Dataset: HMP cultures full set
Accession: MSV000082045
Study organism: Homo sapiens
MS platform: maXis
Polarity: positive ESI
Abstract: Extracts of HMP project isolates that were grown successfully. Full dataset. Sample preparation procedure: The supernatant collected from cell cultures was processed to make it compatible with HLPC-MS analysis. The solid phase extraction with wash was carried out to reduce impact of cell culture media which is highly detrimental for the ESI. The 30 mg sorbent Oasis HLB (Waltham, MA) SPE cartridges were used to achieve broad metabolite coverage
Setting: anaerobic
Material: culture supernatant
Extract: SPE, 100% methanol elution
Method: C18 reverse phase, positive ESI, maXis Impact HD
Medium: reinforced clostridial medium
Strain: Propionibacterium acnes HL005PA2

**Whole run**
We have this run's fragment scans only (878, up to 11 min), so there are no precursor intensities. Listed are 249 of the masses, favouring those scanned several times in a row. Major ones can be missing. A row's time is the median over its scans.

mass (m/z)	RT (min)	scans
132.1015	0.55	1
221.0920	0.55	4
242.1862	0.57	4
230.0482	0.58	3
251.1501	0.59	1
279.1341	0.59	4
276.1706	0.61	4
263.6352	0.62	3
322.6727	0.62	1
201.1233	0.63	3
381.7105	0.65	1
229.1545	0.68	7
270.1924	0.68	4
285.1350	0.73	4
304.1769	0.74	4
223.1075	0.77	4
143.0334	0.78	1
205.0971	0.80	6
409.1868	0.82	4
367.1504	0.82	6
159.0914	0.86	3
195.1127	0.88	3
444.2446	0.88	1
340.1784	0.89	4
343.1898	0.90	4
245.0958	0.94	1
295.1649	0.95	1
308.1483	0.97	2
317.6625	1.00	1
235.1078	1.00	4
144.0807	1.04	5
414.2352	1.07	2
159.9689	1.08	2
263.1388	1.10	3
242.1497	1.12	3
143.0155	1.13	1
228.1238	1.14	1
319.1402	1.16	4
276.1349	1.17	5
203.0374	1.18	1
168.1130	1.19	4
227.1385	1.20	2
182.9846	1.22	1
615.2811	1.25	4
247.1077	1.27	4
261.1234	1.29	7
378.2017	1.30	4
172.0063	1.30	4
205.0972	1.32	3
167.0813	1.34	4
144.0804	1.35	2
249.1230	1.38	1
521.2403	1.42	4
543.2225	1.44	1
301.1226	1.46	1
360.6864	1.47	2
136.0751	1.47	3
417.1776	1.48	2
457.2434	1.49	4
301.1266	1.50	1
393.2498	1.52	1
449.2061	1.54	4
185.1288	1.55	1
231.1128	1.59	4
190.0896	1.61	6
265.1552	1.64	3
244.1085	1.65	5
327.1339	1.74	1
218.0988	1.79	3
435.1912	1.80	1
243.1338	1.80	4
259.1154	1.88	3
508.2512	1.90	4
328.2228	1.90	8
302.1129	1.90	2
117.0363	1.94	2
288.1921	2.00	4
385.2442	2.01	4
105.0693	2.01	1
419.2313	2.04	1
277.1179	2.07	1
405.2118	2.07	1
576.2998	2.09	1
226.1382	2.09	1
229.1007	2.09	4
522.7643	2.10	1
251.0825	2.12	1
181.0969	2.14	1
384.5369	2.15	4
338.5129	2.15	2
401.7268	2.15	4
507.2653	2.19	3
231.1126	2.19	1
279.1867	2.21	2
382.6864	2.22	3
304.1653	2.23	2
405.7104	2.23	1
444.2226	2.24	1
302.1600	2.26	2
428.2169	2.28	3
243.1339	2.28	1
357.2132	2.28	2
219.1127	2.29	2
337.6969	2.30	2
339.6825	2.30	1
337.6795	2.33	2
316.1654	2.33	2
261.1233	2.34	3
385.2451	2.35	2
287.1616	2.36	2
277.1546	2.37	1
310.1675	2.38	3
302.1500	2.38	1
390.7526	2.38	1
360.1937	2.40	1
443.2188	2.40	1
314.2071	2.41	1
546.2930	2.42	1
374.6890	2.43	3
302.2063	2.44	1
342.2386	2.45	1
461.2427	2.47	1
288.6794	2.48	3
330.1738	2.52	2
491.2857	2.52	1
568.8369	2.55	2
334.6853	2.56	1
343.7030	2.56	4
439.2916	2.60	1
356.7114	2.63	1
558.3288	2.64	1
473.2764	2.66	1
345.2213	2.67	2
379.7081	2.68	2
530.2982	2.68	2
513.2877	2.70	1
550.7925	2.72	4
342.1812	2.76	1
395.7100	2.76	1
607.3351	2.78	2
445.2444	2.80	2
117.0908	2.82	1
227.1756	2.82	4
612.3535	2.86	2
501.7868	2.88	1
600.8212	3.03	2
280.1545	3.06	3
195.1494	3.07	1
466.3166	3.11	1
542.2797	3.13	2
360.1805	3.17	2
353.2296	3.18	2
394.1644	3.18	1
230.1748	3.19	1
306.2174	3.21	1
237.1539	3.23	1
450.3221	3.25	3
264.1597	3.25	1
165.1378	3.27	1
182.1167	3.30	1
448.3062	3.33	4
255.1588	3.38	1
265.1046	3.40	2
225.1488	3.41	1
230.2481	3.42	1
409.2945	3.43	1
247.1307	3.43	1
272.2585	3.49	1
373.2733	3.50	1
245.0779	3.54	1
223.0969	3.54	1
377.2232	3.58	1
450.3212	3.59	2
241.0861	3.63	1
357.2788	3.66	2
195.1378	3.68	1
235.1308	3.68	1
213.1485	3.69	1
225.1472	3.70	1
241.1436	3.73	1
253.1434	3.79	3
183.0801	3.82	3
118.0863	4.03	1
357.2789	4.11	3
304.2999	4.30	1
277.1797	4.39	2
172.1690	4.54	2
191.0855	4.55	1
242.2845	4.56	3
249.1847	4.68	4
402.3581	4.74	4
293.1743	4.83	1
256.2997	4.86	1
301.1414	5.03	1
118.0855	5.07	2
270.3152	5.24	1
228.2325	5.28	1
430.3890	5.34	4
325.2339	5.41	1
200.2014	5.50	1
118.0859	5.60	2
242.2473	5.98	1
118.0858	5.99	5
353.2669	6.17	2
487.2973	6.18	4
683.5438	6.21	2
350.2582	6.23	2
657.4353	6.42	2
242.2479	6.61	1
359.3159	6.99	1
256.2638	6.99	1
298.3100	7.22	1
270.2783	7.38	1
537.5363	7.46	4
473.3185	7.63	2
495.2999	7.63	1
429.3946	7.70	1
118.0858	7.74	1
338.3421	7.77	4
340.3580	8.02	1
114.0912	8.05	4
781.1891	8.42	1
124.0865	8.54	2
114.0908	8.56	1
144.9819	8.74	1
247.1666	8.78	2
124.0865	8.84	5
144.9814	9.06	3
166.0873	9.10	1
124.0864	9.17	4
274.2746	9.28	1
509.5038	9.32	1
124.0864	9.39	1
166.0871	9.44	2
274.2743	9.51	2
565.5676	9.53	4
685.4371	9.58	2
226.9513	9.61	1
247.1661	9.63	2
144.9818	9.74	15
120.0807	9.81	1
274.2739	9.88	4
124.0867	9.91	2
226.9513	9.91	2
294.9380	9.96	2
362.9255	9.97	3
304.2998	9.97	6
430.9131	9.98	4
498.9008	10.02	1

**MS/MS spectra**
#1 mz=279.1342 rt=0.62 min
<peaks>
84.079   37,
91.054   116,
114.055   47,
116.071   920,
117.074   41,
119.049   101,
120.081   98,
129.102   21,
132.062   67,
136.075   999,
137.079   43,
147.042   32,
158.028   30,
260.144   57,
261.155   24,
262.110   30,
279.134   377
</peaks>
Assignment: [M+H]+ of tyrosyl-proline (C14H18N2O4); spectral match. NC(Cc1ccc(O)cc1)C(=O)N1CCCC1C(=O)O.
Annotated peaks:
- 91.054 C7H7+ benzyl/tropylium
- 114.055 C5H8NO2+ (*N1CCCC1C(=O)O)
- 116.071 C5H10NO2+ (*N1CCCC1C(=O)O)
- 119.049 C8H7O+
- 120.081 C8H10N+ phenylalanine immonium
- 136.075 C8H10NO+ tyrosine immonium
- 279.134 precursor

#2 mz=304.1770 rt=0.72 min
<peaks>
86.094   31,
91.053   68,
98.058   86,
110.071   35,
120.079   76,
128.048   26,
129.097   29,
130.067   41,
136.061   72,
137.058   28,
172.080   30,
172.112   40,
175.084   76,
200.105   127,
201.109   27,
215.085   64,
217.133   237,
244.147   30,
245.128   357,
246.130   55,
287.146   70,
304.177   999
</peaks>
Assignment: Likely N=C(N)NCCCC1NC(=O)C(Cc2ccccc2)NC1=O or a close isomer (C15H21N5O2, [M+H]+). Estimated probability 0.76. Likely class: Carboxylic acids and derivatives.
Annotated peaks:
- 91.053 C7H7+
- 110.071 C5H8N3+
- 120.079 C8H10N+
- 136.061 C5H6N5+
- 137.058 C8H9O2+
- 172.112 C12H14N+
- 175.084 C8H9N5+•
- 217.133 C13H17N2O+ (C2H5N3O lost)
- 245.128 C14H17N2O2+ (CH5N3 lost)
- 304.177 precursor

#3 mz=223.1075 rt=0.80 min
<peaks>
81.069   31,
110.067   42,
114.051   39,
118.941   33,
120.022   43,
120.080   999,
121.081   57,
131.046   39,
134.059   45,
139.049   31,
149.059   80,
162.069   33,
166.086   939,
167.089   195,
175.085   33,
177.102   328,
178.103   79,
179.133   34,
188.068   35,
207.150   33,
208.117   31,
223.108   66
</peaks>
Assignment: [M+H]+ of C11H14N2O3. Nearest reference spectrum Glycyl-L-phenylalanine, NCC(=O)NC(Cc1ccccc1)C(=O)O; the fit is partial, so an isomer is as likely.
Annotated peaks:
- 120.080 C8H10N+
- 131.046 C4H7N2O3+ (C7H8 lost)
- 149.059 C9H9O2+ (C2H6N2O lost)
- 166.086 C9H12NO2+ (C2H3NO lost)
- 177.102 C10H13N2O+ (CH2O2 lost)
- 223.108 precursor

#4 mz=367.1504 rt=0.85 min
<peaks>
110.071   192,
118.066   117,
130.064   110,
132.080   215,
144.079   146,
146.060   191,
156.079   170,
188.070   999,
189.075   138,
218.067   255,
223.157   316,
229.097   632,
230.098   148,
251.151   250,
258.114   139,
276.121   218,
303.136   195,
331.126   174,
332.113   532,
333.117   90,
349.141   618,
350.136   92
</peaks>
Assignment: Likely 1-beta-D-Glucopyranosyl-L-tryptophan, NC(Cc1cn(C2OC(CO)C(O)C(O)C2O)c2ccccc12)C(=O)O or a close isomer (C17H22N2O7, [M+H]+). Estimated probability 0.82.
Annotated peaks:
- 118.066 C8H8N+
- 130.064 C9H8N+
- 132.080 C9H10N+
- 144.079 C10H10N+
- 146.060 C9H8NO+
- 188.070 C11H10NO2+
- 218.067 C11H10N2O3+•
- 223.157 C13H21NO2+•
- 229.097 C13H13N2O2+
- 251.151 C14H21NO3+•
- 258.114 C15H16NO3+
- 276.121 C15H18NO4+ (C2H5NO3 lost)
- 331.126 C17H19N2O5+ (2 H2O lost)
- 332.113 C17H18NO6+ (H2O + NH3 lost)

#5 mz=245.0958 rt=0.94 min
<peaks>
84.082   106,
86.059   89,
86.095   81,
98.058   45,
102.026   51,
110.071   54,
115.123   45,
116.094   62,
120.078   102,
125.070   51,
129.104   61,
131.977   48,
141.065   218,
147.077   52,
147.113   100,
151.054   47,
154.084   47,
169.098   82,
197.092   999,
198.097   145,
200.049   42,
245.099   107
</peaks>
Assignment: [M+H]+ of C10H16N2O3S; a weak lead is CSCCC1NC(=O)C2CC(O)CN2C1=O or something close to it. Estimated probability 0.56. Likely class: Carboxylic acids and derivatives.
Annotated peaks:
- 84.082 C5H10N+
- 86.059 C4H8NO+
- 86.095 C5H12N+
- 115.123 C6H15N2+
- 125.070 C6H9N2O+
- 141.065 C6H9N2O2+
- 147.077 C5H11N2O3+ (C5H6S lost)
- 147.113 C6H15N2O2+ (C4H2OS lost)
- 151.054 C4H11N2O2S+ (C6H6O lost)
- 197.092 C9H13N2O3+ (CH4S lost)

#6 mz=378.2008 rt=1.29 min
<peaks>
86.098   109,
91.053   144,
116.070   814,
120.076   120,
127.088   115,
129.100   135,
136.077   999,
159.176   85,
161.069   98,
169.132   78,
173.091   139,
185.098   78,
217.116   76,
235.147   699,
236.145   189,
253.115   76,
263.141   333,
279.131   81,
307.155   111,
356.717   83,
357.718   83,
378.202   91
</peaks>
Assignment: [M+H]+ of C19H27N3O5; a weak lead is Tyr-Val-Pro, CC(C)C(NC(=O)C(N)Cc1ccc(O)cc1)C(=O)N1CCCC1C(=O)O or something close to it. Estimated probability 0.63.
Annotated peaks:
- 91.053 C7H7+
- 116.070 C5H10NO2+
- 120.076 C3H10N3O2+
- 136.077 C8H10NO+
- 169.132 C9H17N2O+
- 173.091 C7H13N2O3+
- 217.116 C9H17N2O4+
- 235.147 C18H19+
- 236.145 C17H18N+
- 263.141 C17H17N3+•
- 279.131 C14H19N2O4+ (C5H9NO lost)
- 307.155 C17H23O5+ (C2H5N3 lost)
- 378.202 precursor

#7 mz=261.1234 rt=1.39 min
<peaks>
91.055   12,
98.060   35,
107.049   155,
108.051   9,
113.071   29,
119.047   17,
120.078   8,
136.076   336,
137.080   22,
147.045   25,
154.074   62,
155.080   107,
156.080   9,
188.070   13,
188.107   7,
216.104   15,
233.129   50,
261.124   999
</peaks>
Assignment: [M+H]+ of C14H16N2O3. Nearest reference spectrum cyclo(tyrosyl-prolyl), O=C1C(Cc2ccc(O)cc2)N=C(O)C2CCCN12; the fit is partial, so an isomer is as likely.
Annotated peaks:
- 91.055 C7H7+
- 98.060 C5H8NO+
- 107.049 C7H7O+
- 113.071 C5H9N2O+
- 136.076 C8H10NO+
- 154.074 C7H10N2O2+•
- 155.080 C7H11N2O2+
- 188.107 C12H14NO+ (C2H3NO2 lost)
- 233.129 C13H17N2O2+ (CO lost)
- 261.124 precursor

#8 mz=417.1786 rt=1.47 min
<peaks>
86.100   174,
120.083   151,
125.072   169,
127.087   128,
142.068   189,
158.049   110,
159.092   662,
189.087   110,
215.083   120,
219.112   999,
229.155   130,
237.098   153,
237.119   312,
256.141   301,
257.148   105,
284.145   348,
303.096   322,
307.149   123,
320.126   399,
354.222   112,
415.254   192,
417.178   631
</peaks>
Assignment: [M+H]+ of C20H24N4O6; a weak lead is O=C(O)CC(NC(=O)C(Cc1c[nH]c2ccccc12)NC(=O)C1CCCN1)C(=O)O or something close to it. A better scan would help confirm this. Estimated probability 0.58.
Annotated peaks:
- 127.087 C6H11N2O+
- 159.092 C10H11N2+
- 189.087 C7H13N2O4+
- 219.112 C12H15N2O2+
- 237.098 C10H13N4O3+
- 237.119 C7H17N4O5+
- 256.141 C12H20N2O4+•
- 257.148 C12H21N2O4+
- 303.096 C15H15N2O5+
- 307.149 C15H21N3O4+•
- 417.178 precursor

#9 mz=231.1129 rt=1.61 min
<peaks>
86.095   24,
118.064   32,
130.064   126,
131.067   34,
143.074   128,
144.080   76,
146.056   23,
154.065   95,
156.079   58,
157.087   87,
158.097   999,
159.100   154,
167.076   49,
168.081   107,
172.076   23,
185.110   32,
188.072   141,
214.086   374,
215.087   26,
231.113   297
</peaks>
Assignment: C13H14N2O2, [M+H]+: Tetrahydroharman-3-carboxylic acid or an isomer (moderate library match). [nH]1c2c(c3ccccc13)CC(C(=O)O)NC2C.
Annotated peaks:
- 118.064 C8H8N+
- 130.064 C9H8N+
- 143.074 C10H9N+•
- 144.080 C10H10N+ (C3H5NO2 lost)
- 154.065 C11H8N+ (C2H7NO2 lost)
- 158.097 C11H12N+ (C2H3NO2 lost)
- 168.081 C12H10N+ (CH5NO2 lost)
- 172.076 C11H10NO+ (C2H5NO lost)
- 214.086 C13H12NO2+ (NH3 lost)
- 231.113 precursor

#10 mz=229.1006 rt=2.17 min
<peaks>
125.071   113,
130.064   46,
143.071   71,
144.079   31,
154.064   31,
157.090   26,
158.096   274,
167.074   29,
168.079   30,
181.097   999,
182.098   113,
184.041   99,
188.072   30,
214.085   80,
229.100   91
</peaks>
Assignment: [M+H]+ of C10H16N2O2S; a weak lead is cyclo(methionylpropyl), CSCCC1NC(=O)C2CCCN2C1=O or something close to it. Estimated probability 0.62. Likely class: Carboxylic acids and derivatives.
Annotated peaks:
- 125.071 C6H9N2O+
- 130.064 C9H8N+
- 181.097 C9H13N2O2+ (CH4S lost)
- 184.041 C8H10NO2S+ (C2H7N lost)
- 229.100 precursor

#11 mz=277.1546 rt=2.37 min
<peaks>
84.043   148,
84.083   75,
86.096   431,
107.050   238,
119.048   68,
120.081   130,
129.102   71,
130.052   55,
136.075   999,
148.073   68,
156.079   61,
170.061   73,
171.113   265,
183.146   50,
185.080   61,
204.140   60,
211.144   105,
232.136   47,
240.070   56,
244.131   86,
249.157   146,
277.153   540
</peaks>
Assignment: [M+H]+ of C15H20N2O3; a weak lead is Cyclo(Tyr-Leu), CC(C)CC1NC(=O)C(Cc2ccc(O)cc2)NC1=O or something close to it. Estimated probability 0.53. Likely class: Carboxylic acids and derivatives.
Ranked candidates:
- 0.43 Cyclo(Tyr-Leu), CC(C)CC1NC(=O)C(Cc2ccc(O)cc2)NC1=O as [M+H]+
- 0.22 CCC(C)C1NC(=O)C(Cc2ccc(O)cc2)NC1=O as [M+H]+
- 0.07 H-Leu-Tyr-OH, CC(C)CC(N)C(=O)NC(Cc1ccc(O)cc1)C(=O)O as [M+H-H2O]+
- 0.04 H-Tyr-Leu-OH, CC(C)CC(NC(=O)C(N)Cc1ccc(O)cc1)C(=O)O as [M+H-H2O]+
- 0.24 other
Annotated peaks:
- 84.043 C4H6NO+
- 86.096 C5H12N+
- 107.050 C7H7O+
- 119.048 C8H7O+
- 120.081 C8H10N+
- 129.102 C6H13N2O+
- 136.075 C8H10NO+
- 171.113 C8H15N2O2+
- 211.144 C11H19N2O2+ (C4H2O lost)
- 249.157 C14H21N2O2+ (CO lost)
- 277.153 precursor

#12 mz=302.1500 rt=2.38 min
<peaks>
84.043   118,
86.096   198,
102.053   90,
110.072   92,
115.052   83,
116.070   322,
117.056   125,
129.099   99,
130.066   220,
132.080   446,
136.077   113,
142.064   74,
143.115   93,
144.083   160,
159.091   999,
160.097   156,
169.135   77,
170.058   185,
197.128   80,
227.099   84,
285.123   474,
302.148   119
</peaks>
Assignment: Likely trp-pro, NC(Cc1c[nH]c2ccccc12)C(=O)N1CCCC1C(=O)O or a close isomer (C16H19N3O3, [M+H]+). Estimated probability 0.77. Likely class: Carboxylic acids and derivatives.
Annotated peaks:
- 84.043 C4H6NO+
- 86.096 C5H12N+
- 116.070 C5H10NO2+
- 132.080 C9H10N+
- 136.077 C8H10NO+
- 142.064 C10H8N+
- 159.091 C10H11N2+
- 197.128 C10H17N2O2+
- 285.123 C16H17N2O3+ (NH3 lost)
- 302.148 precursor

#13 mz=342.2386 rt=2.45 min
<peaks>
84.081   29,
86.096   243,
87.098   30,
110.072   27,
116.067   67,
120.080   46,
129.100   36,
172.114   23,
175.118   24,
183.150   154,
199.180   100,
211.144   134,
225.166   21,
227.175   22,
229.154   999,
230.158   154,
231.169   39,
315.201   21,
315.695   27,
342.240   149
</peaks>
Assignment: diprotin A, CCC(C)C(N)C(=O)N1CCCC1C(=O)NC(C(=O)O)C(C)CC or a close isomer (C17H31N3O4, [M+H]+). Estimated probability 0.92. Likely class: Carboxylic acids and derivatives.
Ranked candidates for C17H31N3O4 [M+H]+:
- 0.32 diprotin A, CCC(C)C(N)C(=O)N1CCCC1C(=O)NC(C(=O)O)C(C)CC
- 0.06 Leu-Pro-Ile, CCC(C)C(NC(=O)C1CCCN1C(=O)C(N)CC(C)C)C(=O)O
- 0.04 Ile-Pro-Leu, CCC(C)C(N)C(=O)N1CCCC1C(=O)NC(CC(C)C)C(=O)O
- 0.03 Leu-Pro-Leu, CC(C)CC(N)C(=O)N1CCCC1C(=O)NC(CC(C)C)C(=O)O
- 0.55 other
Annotated peaks:
- 86.096 C5H12N+
- 120.080 C8H10N+
- 183.150 C10H19N2O+
- 199.180 C11H23N2O+
- 211.144 C11H19N2O2+
- 229.154 C11H21N2O3+
- 342.240 precursor

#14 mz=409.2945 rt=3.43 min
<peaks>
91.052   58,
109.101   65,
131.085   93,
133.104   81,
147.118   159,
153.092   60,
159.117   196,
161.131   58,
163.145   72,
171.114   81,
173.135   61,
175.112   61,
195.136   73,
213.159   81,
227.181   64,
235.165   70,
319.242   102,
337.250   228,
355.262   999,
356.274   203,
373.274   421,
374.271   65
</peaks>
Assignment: Likely Muricholic acid, CC(CCC(=O)O)C1CCC2C3C(O)C(O)C4CC(O)CCC4(C)C3CCC12C or a close isomer (C24H40O5, [M+H]+). Estimated probability 0.86. Likely class: Steroids and steroid derivatives.
Ranked candidates for C24H40O5 [M+H]+:
- 0.44 Muricholic acid, CC(CCC(=O)O)C1CCC2C3C(O)C(O)C4CC(O)CCC4(C)C3CCC12C
- 0.06 3alpha,11beta,12beta-Trihydroxy-5beta-cholan-24-oic Acid, CC(CCC(=O)O)C1CCC2C3CCC4CC(O)CCC4(C)C3C(O)C(O)C12C
- 0.06 3a,4b,7a-trihydroxy-5b-cholanoic acid, CC(CCC(=O)O)C1CCC2C3C(O)CC4C(O)C(O)CCC4(C)C3CCC12C
- 0.05 3beta,5alpha,6beta-Trihydroxycholan-24-oic Acid, CC(CCC(=O)O)C1CCC2C3CC(O)C4(O)CC(O)CCC4(C)C3CCC12C
- 0.04 3alpha,12alpha,15alpha-Trihydroxy-5beta-cholan-24-oic Acid, CC(CCC(=O)O)C1CC(O)C2C3CCC4CC(O)CCC4(C)C3CC(O)C12C
- 0.35 other
Annotated peaks:
- 109.101 C8H13+
- 131.085 C10H11+
- 159.117 C12H15+
- 161.131 C12H17+
- 175.112 C12H15O+
- 195.136 C12H19O2+
- 319.242 C24H31+
- 337.250 C24H33O+
- 355.262 C24H35O2+ (3 H2O lost)
- 373.274 C24H37O3+ (2 H2O lost)

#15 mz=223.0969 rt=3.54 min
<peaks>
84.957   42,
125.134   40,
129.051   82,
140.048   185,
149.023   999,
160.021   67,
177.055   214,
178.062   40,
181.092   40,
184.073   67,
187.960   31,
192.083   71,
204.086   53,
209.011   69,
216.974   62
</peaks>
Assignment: [M+H]+ of C12H14O4, probably Diethyl phthalate, CCOC(=O)c1ccccc1C(=O)OCC. A better scan would help confirm this. Estimated probability 0.88.
Ranked candidates for C12H14O4 [M+H]+:
- 0.88 Diethyl phthalate, CCOC(=O)c1ccccc1C(=O)OCC
- 0.12 other
Annotated peaks:
- 140.048 C7H8O3+•
- 149.023 C8H5O3+ (C4H10O lost)
- 177.055 C10H9O3+ (C2H6O lost)

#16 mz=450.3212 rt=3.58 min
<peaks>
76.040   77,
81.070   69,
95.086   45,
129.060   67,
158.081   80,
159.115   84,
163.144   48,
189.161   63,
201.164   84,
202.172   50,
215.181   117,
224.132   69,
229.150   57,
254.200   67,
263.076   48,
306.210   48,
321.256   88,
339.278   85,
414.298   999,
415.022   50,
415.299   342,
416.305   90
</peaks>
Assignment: [M+H]+ of C26H43NO5; best candidate, uncertain: glycodeoxycholic acid, CC(CCC(=O)NCC(=O)O)C1CCC2C3CCC4CC(O)CCC4(C)C3CC(O)C12C. Estimated probability 0.57. Likely class: Steroids and steroid derivatives.
Ranked candidates for C26H43NO5 [M+H]+:
- 0.57 glycodeoxycholic acid, CC(CCC(=O)NCC(=O)O)C1CCC2C3CCC4CC(O)CCC4(C)C3CC(O)C12C
- 0.04 Glycohyodeoxycholic acid, CC(CCC(=O)NCC(=O)O)C1CCC2C3CC(O)C4CC(O)CCC4(C)C3CCC12C
- 0.39 other
Annotated peaks:
- 76.040 C2H6NO2+
- 81.070 C6H9+
- 95.086 C7H11+
- 158.081 C7H12NO3+
- 159.115 C12H15+
- 201.164 C15H21+
- 321.256 C24H33+
- 414.298 C26H40NO3+ (2 H2O lost)

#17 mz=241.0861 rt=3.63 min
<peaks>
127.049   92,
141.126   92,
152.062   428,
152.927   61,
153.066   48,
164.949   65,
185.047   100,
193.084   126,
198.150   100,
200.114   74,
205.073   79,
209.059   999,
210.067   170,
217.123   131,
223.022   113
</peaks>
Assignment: [M+H]+ of C15H12O3, probably Methyl 2-benzoylbenzoate, COC(=O)c1ccccc1C(=O)c1ccccc1. A better scan would help confirm this. Estimated probability 0.73.
Ranked candidates for C15H12O3 [M+H]+:
- 0.73 Methyl 2-benzoylbenzoate, COC(=O)c1ccccc1C(=O)c1ccccc1
- 0.27 other
Annotated peaks:
- 152.062 C12H8+•
- 209.059 C14H9O2+ (CH4O lost)
- 210.067 C14H10O2+•

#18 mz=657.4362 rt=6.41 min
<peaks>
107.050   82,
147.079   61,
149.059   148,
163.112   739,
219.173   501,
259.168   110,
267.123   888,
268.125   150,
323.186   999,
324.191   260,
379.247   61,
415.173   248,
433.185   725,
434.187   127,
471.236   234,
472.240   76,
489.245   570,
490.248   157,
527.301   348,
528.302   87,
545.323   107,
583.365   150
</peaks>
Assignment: [M+H]+ of C39H60O8; best candidate, uncertain: CC(C)(C)c1cc(CCC(=O)OCC(CO)(CO)COC(=O)CCc2cc(C(C)(C)C)c(O)c(C(C)(C)C)c2)cc(C(C)(C)C)c1O. Estimated probability 0.62. Likely class: Benzene and substituted derivatives.
Ranked candidates for C39H60O8 [M+H]+:
- 0.62 CC(C)(C)c1cc(CCC(=O)OCC(CO)(CO)COC(=O)CCc2cc(C(C)(C)C)c(O)c(C(C)(C)C)c2)cc(C(C)(C)C)c1O
- 0.07 CC(C)(C)c1cc(CCC(=O)OCC(C)(COC(=O)CCc2cc(C(C)(C)C)c(O)c(C(C)(C)C)c2)C(O)O)cc(C(C)(C)C)c1O
- 0.31 other
Annotated peaks:
- 147.079 C10H11O+
- 149.059 C9H9O2+
- 163.112 C11H15O+
- 219.173 C15H23O+
- 259.168 C17H23O2+
- 267.123 C14H19O5+
- 323.186 C18H27O5+
- 379.247 C22H35O5+
- 415.173 C23H27O7+
- 433.185 C23H29O8+
- 471.236 C27H35O7+
- 489.245 C27H37O8+
- 527.301 C31H43O7+
- 583.365 C35H51O7+ (C4H10O lost)

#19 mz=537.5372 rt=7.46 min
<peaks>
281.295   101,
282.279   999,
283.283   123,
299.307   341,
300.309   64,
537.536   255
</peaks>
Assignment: [M+H]+ of C34H68N2O2; a weak lead is N-[2-(hexadecanoylamino)ethyl]hexadecanamide, CCCCCCCCCCCCCCCC(=O)NCCNC(=O)CCCCCCCCCCCCCCC or something close to it. Estimated probability 0.68. Likely class: Fatty Acyls.
Annotated peaks:
- 281.295 C18H37N2+
- 282.279 C18H36NO+
- 299.307 C18H39N2O+
- 537.536 precursor

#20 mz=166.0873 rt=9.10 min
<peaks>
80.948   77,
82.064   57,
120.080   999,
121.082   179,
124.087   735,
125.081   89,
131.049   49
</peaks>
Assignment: [M+H]+ of C9H11NO2, probably Phenylalanine, NC(Cc1ccccc1)C(=O)O. Estimated probability 0.89. Likely class: Carboxylic acids and derivatives.
Ranked candidates for C9H11NO2 [M+H]+:
- 0.89 Phenylalanine, NC(Cc1ccccc1)C(=O)O
- 0.11 other
Annotated peaks:
- 82.064 C5H8N+ (C4H4O2 lost)
- 120.080 C8H10N+ phenylalanine immonium
- 131.049 C9H7O+ (H2O + NH3 lost)

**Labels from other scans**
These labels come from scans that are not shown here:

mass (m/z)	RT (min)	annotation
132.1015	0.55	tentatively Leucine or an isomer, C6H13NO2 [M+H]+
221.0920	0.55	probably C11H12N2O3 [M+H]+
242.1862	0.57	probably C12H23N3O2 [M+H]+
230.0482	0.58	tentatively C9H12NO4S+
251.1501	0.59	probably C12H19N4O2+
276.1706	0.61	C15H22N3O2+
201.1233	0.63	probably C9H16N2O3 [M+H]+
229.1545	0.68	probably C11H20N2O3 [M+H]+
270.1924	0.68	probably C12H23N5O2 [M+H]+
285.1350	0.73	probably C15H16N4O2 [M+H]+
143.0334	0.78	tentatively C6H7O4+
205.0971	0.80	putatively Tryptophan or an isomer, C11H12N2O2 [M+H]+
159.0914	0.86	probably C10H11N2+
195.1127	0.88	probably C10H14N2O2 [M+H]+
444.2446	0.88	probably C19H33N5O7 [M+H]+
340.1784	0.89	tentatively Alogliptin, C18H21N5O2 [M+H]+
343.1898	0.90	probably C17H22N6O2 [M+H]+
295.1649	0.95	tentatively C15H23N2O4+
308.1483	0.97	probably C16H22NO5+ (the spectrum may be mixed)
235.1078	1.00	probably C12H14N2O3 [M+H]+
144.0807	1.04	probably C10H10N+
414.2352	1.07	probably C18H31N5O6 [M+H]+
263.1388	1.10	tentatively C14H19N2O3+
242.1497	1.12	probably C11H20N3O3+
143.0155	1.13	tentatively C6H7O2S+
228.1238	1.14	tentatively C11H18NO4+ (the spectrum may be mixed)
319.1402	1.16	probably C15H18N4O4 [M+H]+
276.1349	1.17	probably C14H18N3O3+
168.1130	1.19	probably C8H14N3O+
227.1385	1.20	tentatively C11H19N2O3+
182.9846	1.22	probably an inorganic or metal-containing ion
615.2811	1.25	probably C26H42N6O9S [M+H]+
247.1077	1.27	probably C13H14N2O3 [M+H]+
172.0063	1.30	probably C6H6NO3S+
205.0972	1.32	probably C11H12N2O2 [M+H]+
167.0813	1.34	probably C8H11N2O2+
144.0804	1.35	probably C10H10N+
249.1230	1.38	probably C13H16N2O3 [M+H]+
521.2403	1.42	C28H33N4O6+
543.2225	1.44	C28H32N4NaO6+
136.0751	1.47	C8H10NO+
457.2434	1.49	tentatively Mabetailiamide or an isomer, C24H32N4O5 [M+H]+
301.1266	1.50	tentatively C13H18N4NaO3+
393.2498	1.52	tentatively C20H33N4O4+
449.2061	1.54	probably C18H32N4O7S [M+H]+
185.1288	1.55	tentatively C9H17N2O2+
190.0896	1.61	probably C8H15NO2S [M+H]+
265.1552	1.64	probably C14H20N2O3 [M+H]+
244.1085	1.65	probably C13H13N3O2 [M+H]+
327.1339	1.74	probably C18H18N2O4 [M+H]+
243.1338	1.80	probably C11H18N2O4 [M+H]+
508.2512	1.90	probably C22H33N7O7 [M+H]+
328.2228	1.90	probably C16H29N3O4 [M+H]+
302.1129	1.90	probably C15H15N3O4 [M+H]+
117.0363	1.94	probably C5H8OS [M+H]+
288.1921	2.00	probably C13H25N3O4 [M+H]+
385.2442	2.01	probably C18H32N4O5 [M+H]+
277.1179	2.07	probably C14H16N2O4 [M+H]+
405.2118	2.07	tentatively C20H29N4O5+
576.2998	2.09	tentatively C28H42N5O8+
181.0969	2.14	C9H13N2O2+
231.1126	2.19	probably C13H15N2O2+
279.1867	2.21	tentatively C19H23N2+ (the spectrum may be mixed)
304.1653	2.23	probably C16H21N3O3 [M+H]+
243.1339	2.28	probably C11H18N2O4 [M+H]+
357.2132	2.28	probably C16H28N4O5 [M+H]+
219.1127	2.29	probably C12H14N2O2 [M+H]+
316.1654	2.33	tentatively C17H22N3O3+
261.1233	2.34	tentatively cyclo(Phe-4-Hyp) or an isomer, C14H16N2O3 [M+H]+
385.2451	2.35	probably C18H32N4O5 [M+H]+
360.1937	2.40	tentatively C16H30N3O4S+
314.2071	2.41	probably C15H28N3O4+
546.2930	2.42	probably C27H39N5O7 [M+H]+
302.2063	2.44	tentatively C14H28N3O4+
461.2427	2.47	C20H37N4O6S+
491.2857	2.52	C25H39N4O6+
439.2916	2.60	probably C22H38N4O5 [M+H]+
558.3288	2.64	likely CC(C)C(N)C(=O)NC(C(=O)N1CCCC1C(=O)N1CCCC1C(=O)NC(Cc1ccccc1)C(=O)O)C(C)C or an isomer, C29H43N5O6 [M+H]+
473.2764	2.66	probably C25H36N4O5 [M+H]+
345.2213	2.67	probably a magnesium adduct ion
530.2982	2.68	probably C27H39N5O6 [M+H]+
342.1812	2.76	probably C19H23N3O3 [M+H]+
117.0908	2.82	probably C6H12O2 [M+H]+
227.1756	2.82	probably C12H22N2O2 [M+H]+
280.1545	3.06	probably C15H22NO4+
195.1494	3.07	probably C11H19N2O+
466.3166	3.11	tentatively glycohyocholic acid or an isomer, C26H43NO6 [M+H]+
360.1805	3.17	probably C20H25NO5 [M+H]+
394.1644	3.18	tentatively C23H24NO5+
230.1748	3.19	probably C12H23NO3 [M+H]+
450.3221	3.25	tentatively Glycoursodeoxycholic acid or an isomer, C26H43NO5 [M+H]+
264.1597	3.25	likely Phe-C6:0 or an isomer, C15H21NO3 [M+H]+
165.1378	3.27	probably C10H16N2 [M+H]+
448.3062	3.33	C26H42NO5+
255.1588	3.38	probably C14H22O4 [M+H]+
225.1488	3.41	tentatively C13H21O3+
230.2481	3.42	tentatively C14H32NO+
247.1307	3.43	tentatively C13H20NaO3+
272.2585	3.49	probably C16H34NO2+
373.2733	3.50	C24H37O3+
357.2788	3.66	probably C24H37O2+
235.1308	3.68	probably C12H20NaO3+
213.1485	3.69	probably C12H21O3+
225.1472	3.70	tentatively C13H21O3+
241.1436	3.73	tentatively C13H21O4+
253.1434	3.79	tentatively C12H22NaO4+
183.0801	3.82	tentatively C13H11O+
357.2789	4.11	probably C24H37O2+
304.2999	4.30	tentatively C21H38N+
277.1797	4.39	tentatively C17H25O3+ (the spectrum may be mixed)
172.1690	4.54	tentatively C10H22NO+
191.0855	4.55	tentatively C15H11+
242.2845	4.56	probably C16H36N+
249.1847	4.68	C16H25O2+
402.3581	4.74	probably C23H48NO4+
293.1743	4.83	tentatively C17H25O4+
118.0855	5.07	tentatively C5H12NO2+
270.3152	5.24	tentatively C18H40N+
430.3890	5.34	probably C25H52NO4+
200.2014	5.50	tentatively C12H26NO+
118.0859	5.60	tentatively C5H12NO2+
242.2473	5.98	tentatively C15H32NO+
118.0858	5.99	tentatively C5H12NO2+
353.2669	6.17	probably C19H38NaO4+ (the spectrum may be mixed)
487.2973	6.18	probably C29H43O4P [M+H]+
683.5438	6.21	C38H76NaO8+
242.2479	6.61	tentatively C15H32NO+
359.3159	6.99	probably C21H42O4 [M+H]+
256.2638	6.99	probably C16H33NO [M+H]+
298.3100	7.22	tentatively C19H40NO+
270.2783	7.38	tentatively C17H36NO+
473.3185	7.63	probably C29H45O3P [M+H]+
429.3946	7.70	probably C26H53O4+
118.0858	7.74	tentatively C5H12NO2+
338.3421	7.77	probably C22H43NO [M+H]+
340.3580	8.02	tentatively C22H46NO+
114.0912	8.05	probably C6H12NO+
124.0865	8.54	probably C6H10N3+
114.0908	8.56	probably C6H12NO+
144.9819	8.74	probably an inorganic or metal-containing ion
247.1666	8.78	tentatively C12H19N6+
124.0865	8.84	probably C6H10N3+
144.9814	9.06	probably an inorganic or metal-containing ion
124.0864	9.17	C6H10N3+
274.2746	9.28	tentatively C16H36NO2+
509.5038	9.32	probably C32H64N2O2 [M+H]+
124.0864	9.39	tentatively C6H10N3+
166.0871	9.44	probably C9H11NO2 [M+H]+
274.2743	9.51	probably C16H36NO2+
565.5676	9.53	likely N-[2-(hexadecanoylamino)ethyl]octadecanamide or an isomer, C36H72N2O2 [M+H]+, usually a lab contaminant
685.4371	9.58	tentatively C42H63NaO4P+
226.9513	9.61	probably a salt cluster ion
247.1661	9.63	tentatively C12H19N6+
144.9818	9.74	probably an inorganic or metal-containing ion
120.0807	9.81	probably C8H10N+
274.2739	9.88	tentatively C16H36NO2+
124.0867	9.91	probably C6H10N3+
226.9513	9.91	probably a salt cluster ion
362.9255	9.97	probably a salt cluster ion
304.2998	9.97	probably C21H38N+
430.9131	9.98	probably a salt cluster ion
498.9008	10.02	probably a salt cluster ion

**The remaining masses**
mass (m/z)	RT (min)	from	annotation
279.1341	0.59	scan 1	putatively tyrosyl-proline, C14H18N2O4 [M+H]+
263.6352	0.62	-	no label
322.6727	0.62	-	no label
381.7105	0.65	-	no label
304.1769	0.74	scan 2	likely N=C(N)NCCCC1NC(=O)C(Cc2ccccc2)NC1=O or an isomer, C15H21N5O2 [M+H]+
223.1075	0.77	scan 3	tentatively Glycyl-L-phenylalanine or an isomer, C11H14N2O3 [M+H]+
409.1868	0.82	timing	probably [2M+H]+ of the molecule that gives 205.0971 (putatively Tryptophan or an isomer)
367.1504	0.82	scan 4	likely 1-beta-D-Glucopyranosyl-L-tryptophan or an isomer, C17H22N2O7 [M+H]+
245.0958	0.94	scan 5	tentatively CSCCC1NC(=O)C2CC(O)CN2C1=O or an isomer, C10H16N2O3S [M+H]+
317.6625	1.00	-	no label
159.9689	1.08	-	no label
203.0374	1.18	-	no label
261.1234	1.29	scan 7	tentatively cyclo(tyrosyl-prolyl) or an isomer, C14H16N2O3 [M+H]+
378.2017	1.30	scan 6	tentatively Tyr-Val-Pro or an isomer, C19H27N3O5 [M+H]+
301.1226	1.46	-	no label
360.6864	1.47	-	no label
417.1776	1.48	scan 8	tentatively O=C(O)CC(NC(=O)C(Cc1c[nH]c2ccccc12)NC(=O)C1CCCN1)C(=O)O or an isomer, C20H24N4O6 [M+H]+
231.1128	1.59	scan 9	tentatively Tetrahydroharman-3-carboxylic acid or an isomer, C13H14N2O2 [M+H]+
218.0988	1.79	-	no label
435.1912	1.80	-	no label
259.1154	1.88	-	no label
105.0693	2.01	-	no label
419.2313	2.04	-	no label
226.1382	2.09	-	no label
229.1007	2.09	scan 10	tentatively cyclo(methionylpropyl) or an isomer, C10H16N2O2S [M+H]+
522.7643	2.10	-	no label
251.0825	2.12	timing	probably [M+Na]+ of the molecule that gives 229.1007 (tentatively cyclo(methionylpropyl) or an isomer)
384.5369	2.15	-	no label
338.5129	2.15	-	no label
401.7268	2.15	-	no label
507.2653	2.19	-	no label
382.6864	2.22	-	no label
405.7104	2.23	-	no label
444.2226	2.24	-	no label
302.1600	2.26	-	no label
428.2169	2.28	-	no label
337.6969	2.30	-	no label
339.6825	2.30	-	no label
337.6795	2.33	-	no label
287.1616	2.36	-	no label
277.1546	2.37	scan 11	tentatively Cyclo(Tyr-Leu) or an isomer, C15H20N2O3 [M+H]+
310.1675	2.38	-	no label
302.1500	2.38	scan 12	likely trp-pro or an isomer, C16H19N3O3 [M+H]+
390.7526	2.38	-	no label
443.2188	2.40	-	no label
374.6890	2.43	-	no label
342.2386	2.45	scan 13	diprotin A or an isomer, C17H31N3O4 [M+H]+
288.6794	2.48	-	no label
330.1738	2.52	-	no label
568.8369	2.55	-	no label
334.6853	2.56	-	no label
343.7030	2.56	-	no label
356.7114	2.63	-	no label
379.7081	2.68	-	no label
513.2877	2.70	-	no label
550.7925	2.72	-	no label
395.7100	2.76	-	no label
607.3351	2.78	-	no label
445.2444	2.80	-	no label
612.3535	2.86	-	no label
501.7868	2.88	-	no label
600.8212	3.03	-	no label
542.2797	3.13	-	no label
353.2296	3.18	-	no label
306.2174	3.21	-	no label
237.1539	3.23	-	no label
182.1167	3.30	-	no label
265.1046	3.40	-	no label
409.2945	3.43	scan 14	likely Muricholic acid or an isomer, C24H40O5 [M+H]+
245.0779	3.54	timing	probably [M+Na]+ of the molecule that gives 223.0969 (likely Diethyl phthalate), usually a lab contaminant
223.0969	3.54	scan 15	likely Diethyl phthalate, C12H14O4 [M+H]+, usually a lab contaminant
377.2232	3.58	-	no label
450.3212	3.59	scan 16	tentatively glycodeoxycholic acid, C26H43NO5 [M+H]+
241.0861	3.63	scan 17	likely Methyl 2-benzoylbenzoate, C15H12O3 [M+H]+, usually a lab contaminant
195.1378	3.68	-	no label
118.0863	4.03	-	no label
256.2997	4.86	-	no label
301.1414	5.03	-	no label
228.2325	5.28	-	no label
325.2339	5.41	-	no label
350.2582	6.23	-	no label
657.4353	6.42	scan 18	tentatively CC(C)(C)c1cc(CCC(=O)OCC(CO)(CO)COC(=O)CCc2cc(C(C)(C)C)c(O)c(C(C)(C)C)c2)cc(C(C)(C)C)c1O, C39H60O8 [M+H]+, usually a lab contaminant
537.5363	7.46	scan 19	tentatively N-[2-(hexadecanoylamino)ethyl]hexadecanamide or an isomer, C34H68N2O2 [M+H]+, usually a lab contaminant
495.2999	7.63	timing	probably [M+Na]+ of the molecule that gives 473.3185 (C29H45O3P)
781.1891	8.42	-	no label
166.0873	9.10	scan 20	likely Phenylalanine, C9H11NO2 [M+H]+
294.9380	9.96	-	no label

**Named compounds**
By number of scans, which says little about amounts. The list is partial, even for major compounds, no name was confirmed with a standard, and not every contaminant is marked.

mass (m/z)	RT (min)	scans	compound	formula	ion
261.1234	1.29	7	tentatively cyclo(tyrosyl-prolyl) or an isomer	C14H16N2O3	[M+H]+
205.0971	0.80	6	putatively Tryptophan or an isomer	C11H12N2O2	[M+H]+
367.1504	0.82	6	likely 1-beta-D-Glucopyranosyl-L-tryptophan or an isomer	C17H22N2O7	[M+H]+
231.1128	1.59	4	tentatively Tetrahydroharman-3-carboxylic acid or an isomer	C13H14N2O2	[M+H]+
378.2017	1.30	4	tentatively Tyr-Val-Pro or an isomer	C19H27N3O5	[M+H]+
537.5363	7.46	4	tentatively N-[2-(hexadecanoylamino)ethyl]hexadecanamide or an isomer, usually a lab contaminant	C34H68N2O2	[M+H]+
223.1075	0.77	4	tentatively Glycyl-L-phenylalanine or an isomer	C11H14N2O3	[M+H]+
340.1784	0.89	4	tentatively Alogliptin	C18H21N5O2	[M+H]+
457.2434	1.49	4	tentatively Mabetailiamide or an isomer	C24H32N4O5	[M+H]+
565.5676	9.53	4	likely N-[2-(hexadecanoylamino)ethyl]octadecanamide or an isomer, usually a lab contaminant	C36H72N2O2	[M+H]+
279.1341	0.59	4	putatively tyrosyl-proline	C14H18N2O4	[M+H]+
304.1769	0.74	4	likely N=C(N)NCCCC1NC(=O)C(Cc2ccccc2)NC1=O or an isomer	C15H21N5O2	[M+H]+
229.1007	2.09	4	tentatively cyclo(methionylpropyl) or an isomer	C10H16N2O2S	[M+H]+
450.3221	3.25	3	tentatively Glycoursodeoxycholic acid or an isomer	C26H43NO5	[M+H]+
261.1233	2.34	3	tentatively cyclo(Phe-4-Hyp) or an isomer	C14H16N2O3	[M+H]+
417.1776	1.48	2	tentatively O=C(O)CC(NC(=O)C(Cc1c[nH]c2ccccc12)NC(=O)C1CCCN1)C(=O)O or an isomer	C20H24N4O6	[M+H]+
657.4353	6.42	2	tentatively CC(C)(C)c1cc(CCC(=O)OCC(CO)(CO)COC(=O)CCc2cc(C(C)(C)C)c(O)c(C(C)(C)C)c2)cc(C(C)(C)C)c1O, usually a lab contaminant	C39H60O8	[M+H]+
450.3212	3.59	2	tentatively glycodeoxycholic acid	C26H43NO5	[M+H]+
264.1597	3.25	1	likely Phe-C6:0 or an isomer	C15H21NO3	[M+H]+
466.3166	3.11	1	tentatively glycohyocholic acid or an isomer	C26H43NO6	[M+H]+
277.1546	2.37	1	tentatively Cyclo(Tyr-Leu) or an isomer	C15H20N2O3	[M+H]+
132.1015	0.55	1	tentatively Leucine or an isomer	C6H13NO2	[M+H]+
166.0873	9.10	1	likely Phenylalanine	C9H11NO2	[M+H]+
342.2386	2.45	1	diprotin A or an isomer	C17H31N3O4	[M+H]+
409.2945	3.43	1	likely Muricholic acid or an isomer	C24H40O5	[M+H]+
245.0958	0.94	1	tentatively CSCCC1NC(=O)C2CC(O)CN2C1=O or an isomer	C10H16N2O3S	[M+H]+
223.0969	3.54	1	likely Diethyl phthalate, usually a lab contaminant	C12H14O4	[M+H]+
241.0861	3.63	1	likely Methyl 2-benzoylbenzoate, usually a lab contaminant	C15H12O3	[M+H]+
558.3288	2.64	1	likely CC(C)C(N)C(=O)NC(C(=O)N1CCCC1C(=O)N1CCCC1C(=O)NC(Cc1ccccc1)C(=O)O)C(C)C or an isomer	C29H43N5O6	[M+H]+
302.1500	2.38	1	likely trp-pro or an isomer	C16H19N3O3	[M+H]+